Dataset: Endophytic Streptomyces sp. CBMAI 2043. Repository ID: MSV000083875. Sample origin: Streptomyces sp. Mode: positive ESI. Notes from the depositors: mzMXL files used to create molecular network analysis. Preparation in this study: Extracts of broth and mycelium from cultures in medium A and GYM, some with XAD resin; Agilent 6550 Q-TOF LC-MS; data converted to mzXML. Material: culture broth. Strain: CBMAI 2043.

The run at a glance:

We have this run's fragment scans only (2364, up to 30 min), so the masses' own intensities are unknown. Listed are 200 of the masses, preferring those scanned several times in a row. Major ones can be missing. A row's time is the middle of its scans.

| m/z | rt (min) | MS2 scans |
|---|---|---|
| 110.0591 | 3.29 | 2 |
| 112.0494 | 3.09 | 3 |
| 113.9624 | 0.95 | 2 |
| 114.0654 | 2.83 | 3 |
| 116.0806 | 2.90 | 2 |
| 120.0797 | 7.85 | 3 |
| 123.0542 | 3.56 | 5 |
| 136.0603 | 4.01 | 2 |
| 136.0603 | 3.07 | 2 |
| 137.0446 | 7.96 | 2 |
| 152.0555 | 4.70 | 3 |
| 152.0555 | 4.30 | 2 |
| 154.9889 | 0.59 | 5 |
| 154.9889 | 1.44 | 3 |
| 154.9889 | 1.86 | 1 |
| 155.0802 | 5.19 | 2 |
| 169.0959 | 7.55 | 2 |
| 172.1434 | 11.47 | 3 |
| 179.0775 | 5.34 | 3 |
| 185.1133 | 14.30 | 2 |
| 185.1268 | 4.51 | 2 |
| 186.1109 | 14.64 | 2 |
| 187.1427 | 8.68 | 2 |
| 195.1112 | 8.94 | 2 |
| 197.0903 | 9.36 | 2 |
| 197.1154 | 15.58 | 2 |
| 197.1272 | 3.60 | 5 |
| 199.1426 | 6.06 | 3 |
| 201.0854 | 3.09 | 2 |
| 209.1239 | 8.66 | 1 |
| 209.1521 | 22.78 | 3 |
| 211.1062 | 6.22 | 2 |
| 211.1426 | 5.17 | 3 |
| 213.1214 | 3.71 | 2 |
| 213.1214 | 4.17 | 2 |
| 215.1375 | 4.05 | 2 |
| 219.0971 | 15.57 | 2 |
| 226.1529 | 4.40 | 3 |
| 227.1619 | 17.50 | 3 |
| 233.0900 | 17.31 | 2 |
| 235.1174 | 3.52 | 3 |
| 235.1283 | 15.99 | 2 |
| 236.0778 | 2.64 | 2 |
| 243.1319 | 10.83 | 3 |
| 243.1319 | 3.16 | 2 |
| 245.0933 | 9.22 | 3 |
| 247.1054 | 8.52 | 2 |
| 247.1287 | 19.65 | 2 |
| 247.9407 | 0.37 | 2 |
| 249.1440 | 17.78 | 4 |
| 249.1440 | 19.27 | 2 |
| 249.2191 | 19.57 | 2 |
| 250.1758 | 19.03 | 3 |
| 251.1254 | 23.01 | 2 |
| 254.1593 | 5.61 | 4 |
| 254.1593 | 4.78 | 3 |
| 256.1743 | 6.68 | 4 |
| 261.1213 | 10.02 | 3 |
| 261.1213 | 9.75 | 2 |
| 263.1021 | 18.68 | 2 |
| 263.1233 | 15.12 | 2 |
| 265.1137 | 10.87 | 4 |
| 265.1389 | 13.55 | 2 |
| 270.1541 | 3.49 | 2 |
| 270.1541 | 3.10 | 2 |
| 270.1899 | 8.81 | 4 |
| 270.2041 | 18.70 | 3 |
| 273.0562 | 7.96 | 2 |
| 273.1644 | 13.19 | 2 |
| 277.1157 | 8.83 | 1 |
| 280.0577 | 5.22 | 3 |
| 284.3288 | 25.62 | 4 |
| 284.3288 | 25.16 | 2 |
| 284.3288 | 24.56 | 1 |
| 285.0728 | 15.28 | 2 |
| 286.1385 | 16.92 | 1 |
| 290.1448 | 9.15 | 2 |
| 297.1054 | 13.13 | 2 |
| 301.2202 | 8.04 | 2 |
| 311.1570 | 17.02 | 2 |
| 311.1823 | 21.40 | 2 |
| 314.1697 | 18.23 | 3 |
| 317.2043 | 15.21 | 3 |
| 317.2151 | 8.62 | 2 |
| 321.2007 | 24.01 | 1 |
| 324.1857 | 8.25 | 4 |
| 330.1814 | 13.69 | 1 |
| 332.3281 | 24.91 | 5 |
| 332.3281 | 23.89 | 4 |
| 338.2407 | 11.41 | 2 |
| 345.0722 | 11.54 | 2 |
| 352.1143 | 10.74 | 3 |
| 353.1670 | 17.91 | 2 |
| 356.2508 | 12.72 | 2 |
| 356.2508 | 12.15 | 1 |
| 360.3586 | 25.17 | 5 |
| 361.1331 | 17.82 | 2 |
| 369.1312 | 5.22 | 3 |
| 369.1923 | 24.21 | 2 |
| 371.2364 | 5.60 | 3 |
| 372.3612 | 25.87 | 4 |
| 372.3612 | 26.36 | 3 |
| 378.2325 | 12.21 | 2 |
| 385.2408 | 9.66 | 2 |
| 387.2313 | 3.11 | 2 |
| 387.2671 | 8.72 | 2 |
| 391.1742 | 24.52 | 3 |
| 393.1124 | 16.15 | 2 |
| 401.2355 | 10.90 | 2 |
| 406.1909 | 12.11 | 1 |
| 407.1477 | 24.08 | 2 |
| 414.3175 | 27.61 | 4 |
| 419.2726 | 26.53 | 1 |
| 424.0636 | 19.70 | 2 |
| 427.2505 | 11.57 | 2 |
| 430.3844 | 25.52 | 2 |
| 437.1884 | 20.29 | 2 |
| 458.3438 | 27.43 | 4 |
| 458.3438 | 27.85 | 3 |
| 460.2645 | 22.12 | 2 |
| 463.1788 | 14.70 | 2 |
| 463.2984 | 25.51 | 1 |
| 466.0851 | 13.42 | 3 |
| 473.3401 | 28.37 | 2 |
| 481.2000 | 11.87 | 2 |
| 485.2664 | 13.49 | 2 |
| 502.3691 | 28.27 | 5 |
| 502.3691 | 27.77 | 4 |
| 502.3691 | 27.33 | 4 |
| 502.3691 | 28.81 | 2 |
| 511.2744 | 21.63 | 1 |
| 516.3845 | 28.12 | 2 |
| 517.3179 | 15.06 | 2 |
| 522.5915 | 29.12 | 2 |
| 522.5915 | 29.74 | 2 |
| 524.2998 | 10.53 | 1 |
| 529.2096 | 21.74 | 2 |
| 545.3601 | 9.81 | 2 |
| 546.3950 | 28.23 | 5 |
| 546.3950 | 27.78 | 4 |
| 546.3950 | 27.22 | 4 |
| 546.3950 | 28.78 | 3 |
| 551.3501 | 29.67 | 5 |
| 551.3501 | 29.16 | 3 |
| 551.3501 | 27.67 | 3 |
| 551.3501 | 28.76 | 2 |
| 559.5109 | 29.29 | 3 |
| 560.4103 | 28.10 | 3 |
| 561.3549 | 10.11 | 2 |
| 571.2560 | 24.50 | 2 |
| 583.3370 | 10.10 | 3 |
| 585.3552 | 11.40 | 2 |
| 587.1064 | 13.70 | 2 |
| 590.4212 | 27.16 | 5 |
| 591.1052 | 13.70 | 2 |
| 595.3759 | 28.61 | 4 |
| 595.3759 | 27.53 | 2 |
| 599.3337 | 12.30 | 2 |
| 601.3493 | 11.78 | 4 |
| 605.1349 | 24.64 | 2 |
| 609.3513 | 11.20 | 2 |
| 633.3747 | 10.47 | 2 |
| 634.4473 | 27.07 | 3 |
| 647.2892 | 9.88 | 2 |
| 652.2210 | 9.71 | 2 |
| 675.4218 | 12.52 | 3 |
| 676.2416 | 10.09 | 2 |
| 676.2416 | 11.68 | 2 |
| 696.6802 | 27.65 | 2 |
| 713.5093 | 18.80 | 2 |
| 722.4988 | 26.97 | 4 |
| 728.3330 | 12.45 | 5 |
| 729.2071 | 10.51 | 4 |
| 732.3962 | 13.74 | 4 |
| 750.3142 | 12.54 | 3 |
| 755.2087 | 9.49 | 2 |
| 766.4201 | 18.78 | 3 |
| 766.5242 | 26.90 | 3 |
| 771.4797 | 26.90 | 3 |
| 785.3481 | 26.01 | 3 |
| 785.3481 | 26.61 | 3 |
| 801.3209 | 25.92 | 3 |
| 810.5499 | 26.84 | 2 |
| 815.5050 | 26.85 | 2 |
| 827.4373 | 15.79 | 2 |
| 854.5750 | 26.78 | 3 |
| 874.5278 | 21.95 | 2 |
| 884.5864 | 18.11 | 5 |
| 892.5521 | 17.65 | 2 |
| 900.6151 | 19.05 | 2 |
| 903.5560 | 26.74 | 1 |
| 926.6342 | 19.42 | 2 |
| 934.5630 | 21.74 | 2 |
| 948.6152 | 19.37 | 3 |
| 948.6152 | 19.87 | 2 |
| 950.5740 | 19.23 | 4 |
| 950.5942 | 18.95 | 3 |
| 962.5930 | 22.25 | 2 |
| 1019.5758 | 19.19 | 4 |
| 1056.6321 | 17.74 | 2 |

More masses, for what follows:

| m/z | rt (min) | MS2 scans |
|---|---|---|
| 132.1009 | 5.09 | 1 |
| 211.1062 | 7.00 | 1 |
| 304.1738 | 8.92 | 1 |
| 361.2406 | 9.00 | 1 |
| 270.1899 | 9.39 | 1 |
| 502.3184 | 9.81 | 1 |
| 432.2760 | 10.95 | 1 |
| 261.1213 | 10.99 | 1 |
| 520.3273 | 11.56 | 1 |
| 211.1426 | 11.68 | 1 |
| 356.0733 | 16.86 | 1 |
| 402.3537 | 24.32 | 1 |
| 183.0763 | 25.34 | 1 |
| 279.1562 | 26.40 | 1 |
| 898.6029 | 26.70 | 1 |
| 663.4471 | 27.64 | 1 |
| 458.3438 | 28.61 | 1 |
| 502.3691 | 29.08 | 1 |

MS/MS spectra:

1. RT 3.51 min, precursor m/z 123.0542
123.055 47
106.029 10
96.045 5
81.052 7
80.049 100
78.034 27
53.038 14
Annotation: Nicotinamide, C6H6N2O, [M+H]+, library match (level 2). SMILES N=C(O)c1cccnc1. Compound class: Organoheterocyclic compounds / Pyridines and derivatives.

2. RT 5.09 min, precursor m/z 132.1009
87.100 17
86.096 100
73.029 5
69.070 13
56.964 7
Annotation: Tentatively Leucine, CC(C)CC(N)C(=O)O or a related isomer (C6H13NO2, [M+H]+). Estimated probability 0.60. Class: Carboxylic acids and derivatives.

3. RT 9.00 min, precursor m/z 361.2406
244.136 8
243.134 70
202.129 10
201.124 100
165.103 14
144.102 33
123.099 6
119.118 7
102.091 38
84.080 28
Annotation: [M+H]+ of C16H32N4O5, probably CC(=O)N(O)CCCCCNC(=O)CCC(=O)N(O)CCCCCN. Estimated probability 0.72. Class: Fatty Acyls.
Chance of each structure for C16H32N4O5 [M+H]+: 0.72 CC(=O)N(O)CCCCCNC(=O)CCC(=O)N(O)CCCCCN; 0.28 none of these

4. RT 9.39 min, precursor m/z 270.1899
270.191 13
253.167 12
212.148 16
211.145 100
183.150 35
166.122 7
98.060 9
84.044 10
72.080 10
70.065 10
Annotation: Tentatively cyclo(L-Leu-Arg), CC(C)CC1NC(=O)C(CCCNC(=N)N)NC1=O or a related isomer (C12H23N5O2, [M+H]+). Estimated probability 0.50. Class: Carboxylic acids and derivatives.
Chance of each structure for C12H23N5O2 [M+H]+: 0.36 cyclo(L-Leu-Arg), CC(C)CC1NC(=O)C(CCCNC(=N)N)NC1=O; 0.08 CCC(C)C1NC(=O)C(CCCNC(=N)N)NC1=O (in silico); 0.56 none of these

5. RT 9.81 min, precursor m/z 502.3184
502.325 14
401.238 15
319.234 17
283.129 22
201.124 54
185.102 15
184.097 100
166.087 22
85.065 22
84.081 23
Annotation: Tentatively NCCCCCN(O)C(=O)CCC(=O)NCCCCCN(O)C(=O)CCC(=O)NCCCCC=O or a related isomer (C23H43N5O7, [M+H]+). Estimated probability 0.52. Class: Fatty Acyls.
Chance of each structure for C23H43N5O7 [M+H]+: 0.40 NCCCCCN(O)C(=O)CCC(=O)NCCCCCN(O)C(=O)CCC(=O)NCCCCC=O; 0.60 none of these

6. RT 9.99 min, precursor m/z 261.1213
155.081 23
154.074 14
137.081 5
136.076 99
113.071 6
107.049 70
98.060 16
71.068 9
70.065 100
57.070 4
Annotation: C14H16N2O3, seen as [M+H]+. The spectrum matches cyclo(tyrosyl-prolyl), O=C1C(Cc2ccc(O)cc2)N=C(O)C2CCCN12 (MSI level 2). Class: Organic acids and derivatives > Carboxylic acids and derivatives.

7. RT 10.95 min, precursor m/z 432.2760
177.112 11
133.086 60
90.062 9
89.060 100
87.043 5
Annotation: [M+NH4]+ of C18H38O10, probably Nonaethylene glycol, OCCOCCOCCOCCOCCOCCOCCOCCOCCO. Estimated probability 0.85. Class: Organooxygen compounds.
Chance of each structure for C18H38O10 [M+NH4]+: 0.85 Nonaethylene glycol, OCCOCCOCCOCCOCCOCCOCCOCCOCCO; 0.15 none of these

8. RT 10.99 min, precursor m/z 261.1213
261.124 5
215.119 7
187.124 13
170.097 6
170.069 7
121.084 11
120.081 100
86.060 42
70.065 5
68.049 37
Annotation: Likely cyclo(-L-Phe-D-6-Hyp), O=C1C(Cc2ccccc2)N=C(O)C2(O)CCCN12 or a close isomer (C14H16N2O3, [M+H]+). Estimated probability 0.72.

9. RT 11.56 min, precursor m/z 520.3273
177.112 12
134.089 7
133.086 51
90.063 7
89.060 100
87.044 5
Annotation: [M+NH4]+ of C22H46O12: undecaethylene glycol, OCCOCCOCCOCCOCCOCCOCCOCCOCCOCCOCCO. Estimated probability 0.96. Class: Organooxygen compounds.
Chance of each structure for C22H46O12 [M+NH4]+: 0.96 undecaethylene glycol, OCCOCCOCCOCCOCCOCCOCCOCCOCCOCCOCCO; 0.04 none of these

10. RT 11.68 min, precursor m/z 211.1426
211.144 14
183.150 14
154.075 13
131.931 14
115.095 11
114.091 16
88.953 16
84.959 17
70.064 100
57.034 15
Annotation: Tentatively Cyclo(proline-leucine), CC(C)CC1NC(=O)C2CCCN2C1=O or a related isomer (C11H18N2O2, [M+H]+). Estimated probability 0.58. Class: Carboxylic acids and derivatives.

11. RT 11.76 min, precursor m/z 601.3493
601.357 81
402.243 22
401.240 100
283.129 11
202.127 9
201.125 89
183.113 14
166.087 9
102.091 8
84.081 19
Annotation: [M+H]+ of C27H48N6O9, probably deferrioxamine E, O=C1CCC(O)=NCCCCCN(O)C(=O)CCC(O)=NCCCCCN(O)C(=O)CCC(O)=NCCCCCN1O. Estimated probability 0.76.
Chance of each structure for C27H48N6O9 [M+H]+: 0.76 deferrioxamine E, O=C1CCC(O)=NCCCCCN(O)C(=O)CCC(O)=NCCCCCN(O)C(=O)CCC(O)=NCCCCCN1O; 0.24 none of these

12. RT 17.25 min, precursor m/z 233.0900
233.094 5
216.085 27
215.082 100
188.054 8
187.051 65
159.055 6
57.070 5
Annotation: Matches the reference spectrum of nalidixic acid. Formula C12H12N2O3, ion [M+H]+, structure CCn1cc(C(=O)O)c(=O)c2ccc(C)nc21. Class: Organoheterocyclic compounds / Diazanaphthalenes.

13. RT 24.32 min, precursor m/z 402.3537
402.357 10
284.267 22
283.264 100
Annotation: Likely 2-hexadecanoyloxyethyl-bis(2-hydroxyethyl)-methylazanium, CCCCCCCCCCCCCCCC(=O)OCC[N+](C)(CCO)CCO or a close isomer (C23H48NO4, [M]+). Estimated probability 0.70.

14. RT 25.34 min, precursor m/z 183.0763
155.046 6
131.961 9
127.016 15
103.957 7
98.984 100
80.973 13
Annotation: Tentatively Triethyl phosphate, CCOP(=O)(OCC)OCC or a related isomer (C6H15O4P, [M+H]+). Estimated probability 0.62.
Chance of each structure for C6H15O4P [M+H]+: 0.38 Triethyl phosphate, CCOP(=O)(OCC)OCC; 0.62 none of these

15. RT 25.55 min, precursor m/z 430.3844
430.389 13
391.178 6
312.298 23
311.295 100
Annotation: Tentatively bis(2-hydroxyethyl)-methyl-(2-octadecanoyloxyethyl)azanium, CCCCCCCCCCCCCCCCCC(=O)OCC[N+](C)(CCO)CCO or a related isomer (C25H52NO4, [M]+). Estimated probability 0.62.

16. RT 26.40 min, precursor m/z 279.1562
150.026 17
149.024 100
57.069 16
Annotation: Tentatively Dibutyl phthalate, CCCCOC(=O)c1ccccc1C(=O)OCCCC or a related isomer (C16H22O4, [M+H]+). Estimated probability 0.66. Class: Benzene and substituted derivatives.

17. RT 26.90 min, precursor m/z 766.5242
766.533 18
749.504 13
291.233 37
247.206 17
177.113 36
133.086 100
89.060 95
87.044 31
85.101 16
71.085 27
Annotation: Tentatively CCCCCCCCCc1ccc(OCCOCCOCCOCCOCCOCCOCCOCCOCCOCCOCCOCCO)cc1 or a related isomer (C39H72O13, [M+NH4]+). Estimated probability 0.52.
Chance of each structure for C39H72O13 [M+NH4]+: 0.33 CCCCCCCCCc1ccc(OCCOCCOCCOCCOCCOCCOCCOCCOCCOCCOCCOCCO)cc1; 0.04 CCCCCCC(C)(C)c1ccc(OCCOCCOCCOCCOCCOCCOCCOCCOCCOCCOCCOCCO)cc1; 0.63 none of these

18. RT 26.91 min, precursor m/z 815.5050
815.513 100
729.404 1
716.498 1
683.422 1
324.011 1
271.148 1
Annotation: Tentatively CCCCCCCCCc1ccc(OCCOCCOCCOCCOCCOCCOCCOCCOCCOCCOCCOCCOCCO)cc1 or a related isomer (C41H76O14, [M+Na]+). Another ion of the same compound would help confirm this. Estimated probability 0.52.

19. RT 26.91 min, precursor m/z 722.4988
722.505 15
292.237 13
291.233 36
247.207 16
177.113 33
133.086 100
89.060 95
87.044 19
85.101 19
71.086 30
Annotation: Tentatively CCCCCCCCCc1ccc(OCCOCCOCCOCCOCCOCCOCCOCCOCCOCCOCCO)cc1 or a related isomer (C37H68O12, [M+NH4]+). Estimated probability 0.52. Class: Phenol ethers.
Chance of each structure for C37H68O12 [M+NH4]+: 0.37 CCCCCCCCCc1ccc(OCCOCCOCCOCCOCCOCCOCCOCCOCCOCCOCCO)cc1; 0.11 CCCCCCC(C)(C)c1ccc(OCCOCCOCCOCCOCCOCCOCCOCCOCCOCCOCCO)cc1; 0.06 CCC(C)CCC(CC)c1ccc(OCCOCCOCCOCCOCCOCCOCCOCCOCCOCCOCCO)cc1; 0.46 none of these

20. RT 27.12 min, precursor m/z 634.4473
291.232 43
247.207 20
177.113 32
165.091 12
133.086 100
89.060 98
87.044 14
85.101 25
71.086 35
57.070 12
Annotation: Nonoxynol-9, C33H60O10, [M+NH4]+, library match (level 2). SMILES c1(CCCCCCCCC)ccc(OCCOCCOCCOCCOCCOCCOCCOCCOCCO)cc1 No standard was run, so an isomer is possible.

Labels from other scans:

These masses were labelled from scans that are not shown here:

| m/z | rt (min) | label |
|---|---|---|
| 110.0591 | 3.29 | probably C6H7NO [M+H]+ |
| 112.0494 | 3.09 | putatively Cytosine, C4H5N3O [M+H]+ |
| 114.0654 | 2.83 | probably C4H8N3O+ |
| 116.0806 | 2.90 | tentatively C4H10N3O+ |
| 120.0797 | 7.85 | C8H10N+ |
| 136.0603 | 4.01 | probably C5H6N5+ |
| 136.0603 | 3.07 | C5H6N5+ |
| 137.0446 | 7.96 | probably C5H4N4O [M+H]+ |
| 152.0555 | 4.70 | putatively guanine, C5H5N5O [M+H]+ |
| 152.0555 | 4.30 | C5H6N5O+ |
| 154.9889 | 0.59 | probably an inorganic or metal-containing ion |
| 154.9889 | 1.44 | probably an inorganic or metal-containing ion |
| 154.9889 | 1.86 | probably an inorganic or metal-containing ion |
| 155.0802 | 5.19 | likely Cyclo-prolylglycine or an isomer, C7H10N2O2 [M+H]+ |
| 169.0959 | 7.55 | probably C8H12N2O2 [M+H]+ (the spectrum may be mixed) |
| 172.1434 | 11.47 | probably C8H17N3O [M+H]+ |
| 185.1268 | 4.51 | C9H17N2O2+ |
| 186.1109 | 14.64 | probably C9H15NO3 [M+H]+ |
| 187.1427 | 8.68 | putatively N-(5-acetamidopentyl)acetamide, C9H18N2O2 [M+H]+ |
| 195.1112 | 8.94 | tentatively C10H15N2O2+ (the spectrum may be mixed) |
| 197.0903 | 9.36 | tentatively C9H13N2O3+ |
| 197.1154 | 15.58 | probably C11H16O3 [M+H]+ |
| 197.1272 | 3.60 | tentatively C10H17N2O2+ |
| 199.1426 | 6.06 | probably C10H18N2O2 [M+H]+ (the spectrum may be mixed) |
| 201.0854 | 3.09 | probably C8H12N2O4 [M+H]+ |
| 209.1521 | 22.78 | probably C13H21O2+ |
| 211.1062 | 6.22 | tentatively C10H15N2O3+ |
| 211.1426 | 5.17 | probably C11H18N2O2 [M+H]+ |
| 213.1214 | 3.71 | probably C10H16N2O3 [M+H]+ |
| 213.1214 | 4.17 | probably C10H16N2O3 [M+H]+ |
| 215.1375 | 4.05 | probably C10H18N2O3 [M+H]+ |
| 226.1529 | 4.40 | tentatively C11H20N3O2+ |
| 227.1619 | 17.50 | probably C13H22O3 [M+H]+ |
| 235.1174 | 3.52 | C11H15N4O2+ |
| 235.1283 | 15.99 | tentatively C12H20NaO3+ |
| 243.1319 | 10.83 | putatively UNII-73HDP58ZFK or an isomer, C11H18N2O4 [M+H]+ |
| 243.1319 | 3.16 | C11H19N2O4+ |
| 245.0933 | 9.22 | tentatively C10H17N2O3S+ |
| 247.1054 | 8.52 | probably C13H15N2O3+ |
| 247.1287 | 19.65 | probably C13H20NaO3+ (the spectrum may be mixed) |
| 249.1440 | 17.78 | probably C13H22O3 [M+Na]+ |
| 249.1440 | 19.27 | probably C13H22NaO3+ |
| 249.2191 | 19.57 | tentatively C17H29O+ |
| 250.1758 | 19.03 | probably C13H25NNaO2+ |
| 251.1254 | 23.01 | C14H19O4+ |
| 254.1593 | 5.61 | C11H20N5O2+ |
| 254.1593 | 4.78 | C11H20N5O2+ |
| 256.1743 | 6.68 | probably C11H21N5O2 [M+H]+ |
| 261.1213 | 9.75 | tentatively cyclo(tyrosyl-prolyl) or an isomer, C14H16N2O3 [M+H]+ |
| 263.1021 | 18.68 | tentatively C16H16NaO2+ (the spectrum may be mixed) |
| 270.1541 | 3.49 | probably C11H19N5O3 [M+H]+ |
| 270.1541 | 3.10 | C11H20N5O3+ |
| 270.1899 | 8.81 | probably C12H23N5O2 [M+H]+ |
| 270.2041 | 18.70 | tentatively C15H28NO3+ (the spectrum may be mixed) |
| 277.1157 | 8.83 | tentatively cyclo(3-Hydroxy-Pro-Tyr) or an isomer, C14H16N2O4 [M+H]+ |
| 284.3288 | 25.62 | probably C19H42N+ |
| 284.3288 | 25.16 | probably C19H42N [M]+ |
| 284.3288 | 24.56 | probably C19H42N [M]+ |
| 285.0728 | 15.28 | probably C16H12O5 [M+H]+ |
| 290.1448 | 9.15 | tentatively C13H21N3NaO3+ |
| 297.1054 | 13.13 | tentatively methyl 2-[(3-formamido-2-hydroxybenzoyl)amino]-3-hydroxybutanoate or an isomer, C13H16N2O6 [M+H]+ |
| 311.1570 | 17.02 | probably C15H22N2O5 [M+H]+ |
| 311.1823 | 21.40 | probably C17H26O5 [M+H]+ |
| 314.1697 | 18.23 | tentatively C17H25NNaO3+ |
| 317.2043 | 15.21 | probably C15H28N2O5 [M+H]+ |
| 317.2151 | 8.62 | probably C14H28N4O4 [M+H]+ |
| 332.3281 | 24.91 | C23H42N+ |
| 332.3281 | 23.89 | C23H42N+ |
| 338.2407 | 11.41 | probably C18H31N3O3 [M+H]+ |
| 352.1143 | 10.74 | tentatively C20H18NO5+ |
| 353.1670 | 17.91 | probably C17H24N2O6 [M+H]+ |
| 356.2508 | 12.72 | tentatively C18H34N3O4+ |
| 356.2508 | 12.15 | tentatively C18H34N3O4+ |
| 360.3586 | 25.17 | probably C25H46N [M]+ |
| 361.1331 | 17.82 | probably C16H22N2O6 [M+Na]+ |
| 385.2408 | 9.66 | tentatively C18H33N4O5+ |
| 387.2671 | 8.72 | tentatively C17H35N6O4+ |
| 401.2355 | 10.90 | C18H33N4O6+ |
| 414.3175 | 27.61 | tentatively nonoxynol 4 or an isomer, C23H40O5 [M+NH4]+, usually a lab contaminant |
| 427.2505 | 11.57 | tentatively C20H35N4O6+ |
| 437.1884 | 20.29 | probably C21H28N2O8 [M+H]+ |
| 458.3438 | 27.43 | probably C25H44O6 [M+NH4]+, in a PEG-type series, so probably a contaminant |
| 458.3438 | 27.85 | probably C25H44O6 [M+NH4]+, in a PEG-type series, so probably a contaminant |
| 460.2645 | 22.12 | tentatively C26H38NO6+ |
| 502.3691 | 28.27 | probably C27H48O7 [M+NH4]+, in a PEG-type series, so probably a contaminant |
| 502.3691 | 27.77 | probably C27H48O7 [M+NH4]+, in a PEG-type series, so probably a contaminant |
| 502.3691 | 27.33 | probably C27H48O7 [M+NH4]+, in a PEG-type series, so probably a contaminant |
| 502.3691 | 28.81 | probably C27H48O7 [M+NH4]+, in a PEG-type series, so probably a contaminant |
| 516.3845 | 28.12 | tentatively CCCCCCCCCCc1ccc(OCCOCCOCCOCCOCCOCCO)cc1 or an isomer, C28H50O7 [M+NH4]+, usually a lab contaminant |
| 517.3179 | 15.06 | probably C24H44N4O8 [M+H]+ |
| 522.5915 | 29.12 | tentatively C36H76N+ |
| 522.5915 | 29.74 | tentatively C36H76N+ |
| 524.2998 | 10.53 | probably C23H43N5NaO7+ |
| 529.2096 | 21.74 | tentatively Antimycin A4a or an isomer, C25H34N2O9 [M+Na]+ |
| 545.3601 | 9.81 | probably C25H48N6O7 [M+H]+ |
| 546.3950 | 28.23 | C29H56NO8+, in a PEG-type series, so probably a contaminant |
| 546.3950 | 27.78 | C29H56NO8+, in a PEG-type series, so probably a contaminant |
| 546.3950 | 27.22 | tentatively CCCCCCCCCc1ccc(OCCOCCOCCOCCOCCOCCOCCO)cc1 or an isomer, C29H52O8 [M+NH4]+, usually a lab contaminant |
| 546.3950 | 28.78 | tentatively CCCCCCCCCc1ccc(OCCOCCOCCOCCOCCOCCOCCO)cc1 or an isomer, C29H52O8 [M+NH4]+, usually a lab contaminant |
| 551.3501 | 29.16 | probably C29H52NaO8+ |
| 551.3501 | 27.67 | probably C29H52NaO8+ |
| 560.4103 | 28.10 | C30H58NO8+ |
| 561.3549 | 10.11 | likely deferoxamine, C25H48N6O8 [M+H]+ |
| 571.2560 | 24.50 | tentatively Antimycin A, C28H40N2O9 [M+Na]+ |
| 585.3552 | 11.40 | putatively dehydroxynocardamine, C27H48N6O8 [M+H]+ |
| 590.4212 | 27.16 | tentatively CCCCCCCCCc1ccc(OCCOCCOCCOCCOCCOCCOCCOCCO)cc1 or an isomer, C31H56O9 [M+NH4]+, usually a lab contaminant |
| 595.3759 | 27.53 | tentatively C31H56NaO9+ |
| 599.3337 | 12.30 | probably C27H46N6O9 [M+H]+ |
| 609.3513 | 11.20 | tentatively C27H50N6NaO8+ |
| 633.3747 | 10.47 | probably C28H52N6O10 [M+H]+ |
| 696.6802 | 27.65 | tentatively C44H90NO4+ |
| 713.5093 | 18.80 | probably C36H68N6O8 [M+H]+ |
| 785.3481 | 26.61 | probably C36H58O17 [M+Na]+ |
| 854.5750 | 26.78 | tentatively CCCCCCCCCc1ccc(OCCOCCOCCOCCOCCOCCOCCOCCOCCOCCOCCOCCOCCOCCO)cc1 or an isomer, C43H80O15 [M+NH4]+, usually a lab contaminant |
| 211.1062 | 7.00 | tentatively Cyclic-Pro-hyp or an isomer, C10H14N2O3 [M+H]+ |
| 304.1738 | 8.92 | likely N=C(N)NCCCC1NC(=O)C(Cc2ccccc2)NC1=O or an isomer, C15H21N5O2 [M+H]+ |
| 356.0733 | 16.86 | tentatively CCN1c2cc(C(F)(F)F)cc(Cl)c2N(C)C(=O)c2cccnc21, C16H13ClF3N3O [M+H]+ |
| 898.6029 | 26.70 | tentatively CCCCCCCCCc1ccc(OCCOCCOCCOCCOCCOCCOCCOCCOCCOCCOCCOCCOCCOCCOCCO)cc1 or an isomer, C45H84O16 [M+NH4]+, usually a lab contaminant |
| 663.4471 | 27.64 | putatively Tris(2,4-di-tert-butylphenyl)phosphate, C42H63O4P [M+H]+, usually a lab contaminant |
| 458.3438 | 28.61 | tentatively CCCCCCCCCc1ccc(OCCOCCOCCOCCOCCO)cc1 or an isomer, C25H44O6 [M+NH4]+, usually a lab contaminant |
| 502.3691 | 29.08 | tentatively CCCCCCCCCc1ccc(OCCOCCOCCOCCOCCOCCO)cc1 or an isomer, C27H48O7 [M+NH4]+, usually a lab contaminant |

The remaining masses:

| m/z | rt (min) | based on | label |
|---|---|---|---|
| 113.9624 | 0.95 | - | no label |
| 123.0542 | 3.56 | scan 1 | putatively Nicotinamide, C6H6N2O [M+H]+ |
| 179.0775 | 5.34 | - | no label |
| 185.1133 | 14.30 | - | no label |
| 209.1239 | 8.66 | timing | probably [M+Na]+ of the molecule that gives 187.1427 (putatively N-(5-acetamidopentyl)acetamide) |
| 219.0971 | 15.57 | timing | probably [M+Na]+ of the molecule that gives 197.1154 (C11H16O3) |
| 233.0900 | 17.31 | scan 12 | putatively nalidixic acid, C12H12N2O3 [M+H]+ |
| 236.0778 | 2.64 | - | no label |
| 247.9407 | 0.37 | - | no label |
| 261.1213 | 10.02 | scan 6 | putatively cyclo(tyrosyl-prolyl), C14H16N2O3 [M+H]+ |
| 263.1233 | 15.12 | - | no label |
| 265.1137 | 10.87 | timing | probably [M+Na]+ of the molecule that gives 243.1319 (putatively UNII-73HDP58ZFK or an isomer) |
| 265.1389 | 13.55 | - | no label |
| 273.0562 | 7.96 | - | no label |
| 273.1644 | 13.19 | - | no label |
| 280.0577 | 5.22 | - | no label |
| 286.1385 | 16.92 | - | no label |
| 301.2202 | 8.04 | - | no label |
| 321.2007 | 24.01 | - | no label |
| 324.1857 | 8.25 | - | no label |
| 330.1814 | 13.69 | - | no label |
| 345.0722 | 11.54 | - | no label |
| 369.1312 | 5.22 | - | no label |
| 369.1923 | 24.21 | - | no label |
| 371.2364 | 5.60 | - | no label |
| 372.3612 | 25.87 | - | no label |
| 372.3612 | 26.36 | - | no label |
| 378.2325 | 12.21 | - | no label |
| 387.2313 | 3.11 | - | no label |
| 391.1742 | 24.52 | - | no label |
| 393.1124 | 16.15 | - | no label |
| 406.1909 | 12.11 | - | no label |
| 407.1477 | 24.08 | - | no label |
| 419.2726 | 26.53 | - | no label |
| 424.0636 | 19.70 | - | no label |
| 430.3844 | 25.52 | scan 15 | tentatively bis(2-hydroxyethyl)-methyl-(2-octadecanoyloxyethyl)azanium or an isomer, C25H52NO4 [M]+, usually a lab contaminant |
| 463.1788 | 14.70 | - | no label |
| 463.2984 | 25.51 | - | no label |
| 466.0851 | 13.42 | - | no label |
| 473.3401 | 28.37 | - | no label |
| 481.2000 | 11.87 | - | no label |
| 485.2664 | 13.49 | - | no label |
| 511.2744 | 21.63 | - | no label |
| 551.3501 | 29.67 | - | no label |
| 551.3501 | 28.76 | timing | probably [M+Na]+ of the molecule that gives 546.3950 (tentatively CCCCCCCCCc1ccc(OCCOCCOCCOCCOCCOCCOCCO)cc1 or an isomer), usually a lab contaminant |
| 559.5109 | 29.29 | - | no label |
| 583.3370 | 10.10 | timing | probably [M+Na]+ of the molecule that gives 561.3549 (likely deferoxamine) |
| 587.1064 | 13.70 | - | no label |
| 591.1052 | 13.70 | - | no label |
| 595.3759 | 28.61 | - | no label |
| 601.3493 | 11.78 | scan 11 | likely deferrioxamine E, C27H48N6O9 [M+H]+ |
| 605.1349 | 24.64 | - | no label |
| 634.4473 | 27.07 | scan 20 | putatively Nonoxynol-9, C33H60O10 [M+NH4]+, usually a lab contaminant |
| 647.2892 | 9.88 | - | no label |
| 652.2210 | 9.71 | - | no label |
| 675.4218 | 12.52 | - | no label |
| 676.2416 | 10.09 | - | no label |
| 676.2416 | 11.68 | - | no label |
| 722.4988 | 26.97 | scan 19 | tentatively CCCCCCCCCc1ccc(OCCOCCOCCOCCOCCOCCOCCOCCOCCOCCOCCO)cc1 or an isomer, C37H68O12 [M+NH4]+, usually a lab contaminant |
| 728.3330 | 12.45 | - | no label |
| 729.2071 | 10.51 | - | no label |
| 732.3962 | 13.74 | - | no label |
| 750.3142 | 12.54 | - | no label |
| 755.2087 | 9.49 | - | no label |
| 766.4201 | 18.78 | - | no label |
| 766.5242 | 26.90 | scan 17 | tentatively CCCCCCCCCc1ccc(OCCOCCOCCOCCOCCOCCOCCOCCOCCOCCOCCOCCO)cc1 or an isomer, C39H72O13 [M+NH4]+, usually a lab contaminant |
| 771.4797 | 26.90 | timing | probably [M+Na]+ of the molecule that gives 766.5242 (C39H72O13), usually a lab contaminant |
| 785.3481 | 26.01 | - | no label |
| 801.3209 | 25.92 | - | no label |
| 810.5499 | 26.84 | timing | probably [M+NH4]+ of the molecule that gives 815.5050 (C41H76O14), usually a lab contaminant |
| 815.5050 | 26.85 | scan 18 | tentatively CCCCCCCCCc1ccc(OCCOCCOCCOCCOCCOCCOCCOCCOCCOCCOCCOCCOCCO)cc1 or an isomer, C41H76O14 [M+Na]+, usually a lab contaminant |
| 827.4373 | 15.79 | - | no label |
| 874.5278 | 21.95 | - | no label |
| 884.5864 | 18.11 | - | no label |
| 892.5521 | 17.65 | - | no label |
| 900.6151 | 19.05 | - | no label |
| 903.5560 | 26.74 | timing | probably [M+Na]+ of the molecule that gives 898.6029 (C45H84O16), usually a lab contaminant |
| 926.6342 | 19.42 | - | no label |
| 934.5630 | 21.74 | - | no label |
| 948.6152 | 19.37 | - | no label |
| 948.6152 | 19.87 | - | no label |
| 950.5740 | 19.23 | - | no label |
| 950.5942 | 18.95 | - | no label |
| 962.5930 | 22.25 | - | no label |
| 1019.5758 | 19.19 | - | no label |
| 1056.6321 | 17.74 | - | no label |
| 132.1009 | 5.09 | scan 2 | tentatively Leucine or an isomer, C6H13NO2 [M+H]+ |
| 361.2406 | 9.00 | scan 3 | likely CC(=O)N(O)CCCCCNC(=O)CCC(=O)N(O)CCCCCN, C16H32N4O5 [M+H]+ |
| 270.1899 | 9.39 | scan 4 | tentatively cyclo(L-Leu-Arg) or an isomer, C12H23N5O2 [M+H]+ |
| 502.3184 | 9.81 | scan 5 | tentatively NCCCCCN(O)C(=O)CCC(=O)NCCCCCN(O)C(=O)CCC(=O)NCCCCC=O or an isomer, C23H43N5O7 [M+H]+ |
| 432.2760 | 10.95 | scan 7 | likely Nonaethylene glycol, C18H38O10 [M+NH4]+, usually a lab contaminant |
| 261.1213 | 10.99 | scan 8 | likely cyclo(-L-Phe-D-6-Hyp) or an isomer, C14H16N2O3 [M+H]+ |
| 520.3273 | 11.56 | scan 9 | undecaethylene glycol, C22H46O12 [M+NH4]+, usually a lab contaminant |
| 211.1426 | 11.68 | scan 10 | tentatively Cyclo(proline-leucine) or an isomer, C11H18N2O2 [M+H]+ |
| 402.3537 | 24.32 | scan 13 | likely 2-hexadecanoyloxyethyl-bis(2-hydroxyethyl)-methylazanium or an isomer, C23H48NO4 [M]+, usually a lab contaminant |
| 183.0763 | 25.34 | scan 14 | tentatively Triethyl phosphate or an isomer, C6H15O4P [M+H]+, usually a lab contaminant |
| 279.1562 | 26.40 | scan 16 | tentatively Dibutyl phthalate or an isomer, C16H22O4 [M+H]+, usually a lab contaminant |

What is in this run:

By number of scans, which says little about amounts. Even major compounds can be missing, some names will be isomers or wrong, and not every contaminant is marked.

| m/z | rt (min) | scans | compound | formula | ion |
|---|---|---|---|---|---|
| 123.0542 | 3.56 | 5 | putatively Nicotinamide | C6H6N2O | [M+H]+ |
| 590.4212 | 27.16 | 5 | tentatively CCCCCCCCCc1ccc(OCCOCCOCCOCCOCCOCCOCCOCCO)cc1 or an isomer, usually a lab contaminant | C31H56O9 | [M+NH4]+ |
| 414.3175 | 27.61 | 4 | tentatively nonoxynol 4 or an isomer, usually a lab contaminant | C23H40O5 | [M+NH4]+ |
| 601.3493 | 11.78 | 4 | likely deferrioxamine E | C27H48N6O9 | [M+H]+ |
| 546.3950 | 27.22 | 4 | tentatively CCCCCCCCCc1ccc(OCCOCCOCCOCCOCCOCCOCCO)cc1 or an isomer, usually a lab contaminant | C29H52O8 | [M+NH4]+ |
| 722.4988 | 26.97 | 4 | tentatively CCCCCCCCCc1ccc(OCCOCCOCCOCCOCCOCCOCCOCCOCCOCCOCCO)cc1 or an isomer, usually a lab contaminant | C37H68O12 | [M+NH4]+ |
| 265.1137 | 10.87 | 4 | putatively UNII-73HDP58ZFK or an isomer | C11H18N2O4 | probably [M+Na]+ |
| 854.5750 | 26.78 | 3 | tentatively CCCCCCCCCc1ccc(OCCOCCOCCOCCOCCOCCOCCOCCOCCOCCOCCOCCOCCOCCO)cc1 or an isomer, usually a lab contaminant | C43H80O15 | [M+NH4]+ |
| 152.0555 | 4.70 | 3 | putatively guanine | C5H5N5O | [M+H]+ |
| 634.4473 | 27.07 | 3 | putatively Nonoxynol-9, usually a lab contaminant | C33H60O10 | [M+NH4]+ |
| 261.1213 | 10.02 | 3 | putatively cyclo(tyrosyl-prolyl) | C14H16N2O3 | [M+H]+ |
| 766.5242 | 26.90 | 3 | tentatively CCCCCCCCCc1ccc(OCCOCCOCCOCCOCCOCCOCCOCCOCCOCCOCCOCCO)cc1 or an isomer, usually a lab contaminant | C39H72O13 | [M+NH4]+ |
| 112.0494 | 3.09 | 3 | putatively Cytosine | C4H5N3O | [M+H]+ |
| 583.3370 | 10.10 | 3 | likely deferoxamine | C25H48N6O8 | probably [M+Na]+ |
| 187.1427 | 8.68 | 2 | putatively N-(5-acetamidopentyl)acetamide | C9H18N2O2 | [M+H]+ |
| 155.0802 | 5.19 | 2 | likely Cyclo-prolylglycine or an isomer | C7H10N2O2 | [M+H]+ |
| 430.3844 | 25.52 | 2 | tentatively bis(2-hydroxyethyl)-methyl-(2-octadecanoyloxyethyl)azanium or an isomer, usually a lab contaminant | C25H52NO4 | [M]+ |
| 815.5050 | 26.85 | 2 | tentatively CCCCCCCCCc1ccc(OCCOCCOCCOCCOCCOCCOCCOCCOCCOCCOCCOCCOCCO)cc1 or an isomer, usually a lab contaminant | C41H76O14 | [M+Na]+ |
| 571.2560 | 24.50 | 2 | tentatively Antimycin A | C28H40N2O9 | [M+Na]+ |
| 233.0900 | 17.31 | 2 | putatively nalidixic acid | C12H12N2O3 | [M+H]+ |
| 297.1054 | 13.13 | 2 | tentatively methyl 2-[(3-formamido-2-hydroxybenzoyl)amino]-3-hydroxybutanoate or an isomer | C13H16N2O6 | [M+H]+ |
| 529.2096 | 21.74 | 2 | tentatively Antimycin A4a or an isomer | C25H34N2O9 | [M+Na]+ |
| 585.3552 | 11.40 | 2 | putatively dehydroxynocardamine | C27H48N6O8 | [M+H]+ |
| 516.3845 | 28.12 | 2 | tentatively CCCCCCCCCCc1ccc(OCCOCCOCCOCCOCCOCCO)cc1 or an isomer, usually a lab contaminant | C28H50O7 | [M+NH4]+ |
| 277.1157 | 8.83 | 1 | tentatively cyclo(3-Hydroxy-Pro-Tyr) or an isomer | C14H16N2O4 | [M+H]+ |
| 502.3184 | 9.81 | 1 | tentatively NCCCCCN(O)C(=O)CCC(=O)NCCCCCN(O)C(=O)CCC(=O)NCCCCC=O or an isomer | C23H43N5O7 | [M+H]+ |
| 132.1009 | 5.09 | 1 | tentatively Leucine or an isomer | C6H13NO2 | [M+H]+ |
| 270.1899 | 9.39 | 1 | tentatively cyclo(L-Leu-Arg) or an isomer | C12H23N5O2 | [M+H]+ |
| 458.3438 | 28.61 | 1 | tentatively CCCCCCCCCc1ccc(OCCOCCOCCOCCOCCO)cc1 or an isomer, usually a lab contaminant | C25H44O6 | [M+NH4]+ |
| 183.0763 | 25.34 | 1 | tentatively Triethyl phosphate or an isomer, usually a lab contaminant | C6H15O4P | [M+H]+ |
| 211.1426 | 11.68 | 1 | tentatively Cyclo(proline-leucine) or an isomer | C11H18N2O2 | [M+H]+ |
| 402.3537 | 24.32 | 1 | likely 2-hexadecanoyloxyethyl-bis(2-hydroxyethyl)-methylazanium or an isomer, usually a lab contaminant | C23H48NO4 | [M]+ |
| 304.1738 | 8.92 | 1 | likely N=C(N)NCCCC1NC(=O)C(Cc2ccccc2)NC1=O or an isomer | C15H21N5O2 | [M+H]+ |
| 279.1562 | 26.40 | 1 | tentatively Dibutyl phthalate or an isomer, usually a lab contaminant | C16H22O4 | [M+H]+ |
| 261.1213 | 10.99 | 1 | likely cyclo(-L-Phe-D-6-Hyp) or an isomer | C14H16N2O3 | [M+H]+ |
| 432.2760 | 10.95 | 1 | likely Nonaethylene glycol, usually a lab contaminant | C18H38O10 | [M+NH4]+ |
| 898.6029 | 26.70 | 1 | tentatively CCCCCCCCCc1ccc(OCCOCCOCCOCCOCCOCCOCCOCCOCCOCCOCCOCCOCCOCCOCCO)cc1 or an isomer, usually a lab contaminant | C45H84O16 | [M+NH4]+ |
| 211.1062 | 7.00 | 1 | tentatively Cyclic-Pro-hyp or an isomer | C10H14N2O3 | [M+H]+ |
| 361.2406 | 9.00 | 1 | likely CC(=O)N(O)CCCCCNC(=O)CCC(=O)N(O)CCCCCN | C16H32N4O5 | [M+H]+ |
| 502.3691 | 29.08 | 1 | tentatively CCCCCCCCCc1ccc(OCCOCCOCCOCCOCCOCCO)cc1 or an isomer, usually a lab contaminant | C27H48O7 | [M+NH4]+ |
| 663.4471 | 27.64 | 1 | putatively Tris(2,4-di-tert-butylphenyl)phosphate, usually a lab contaminant | C42H63O4P | [M+H]+ |
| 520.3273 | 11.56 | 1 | undecaethylene glycol, usually a lab contaminant | C22H46O12 | [M+NH4]+ |
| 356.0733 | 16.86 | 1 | tentatively CCN1c2cc(C(F)(F)F)cc(Cl)c2N(C)C(=O)c2cccnc21 | C16H13ClF3N3O | [M+H]+ |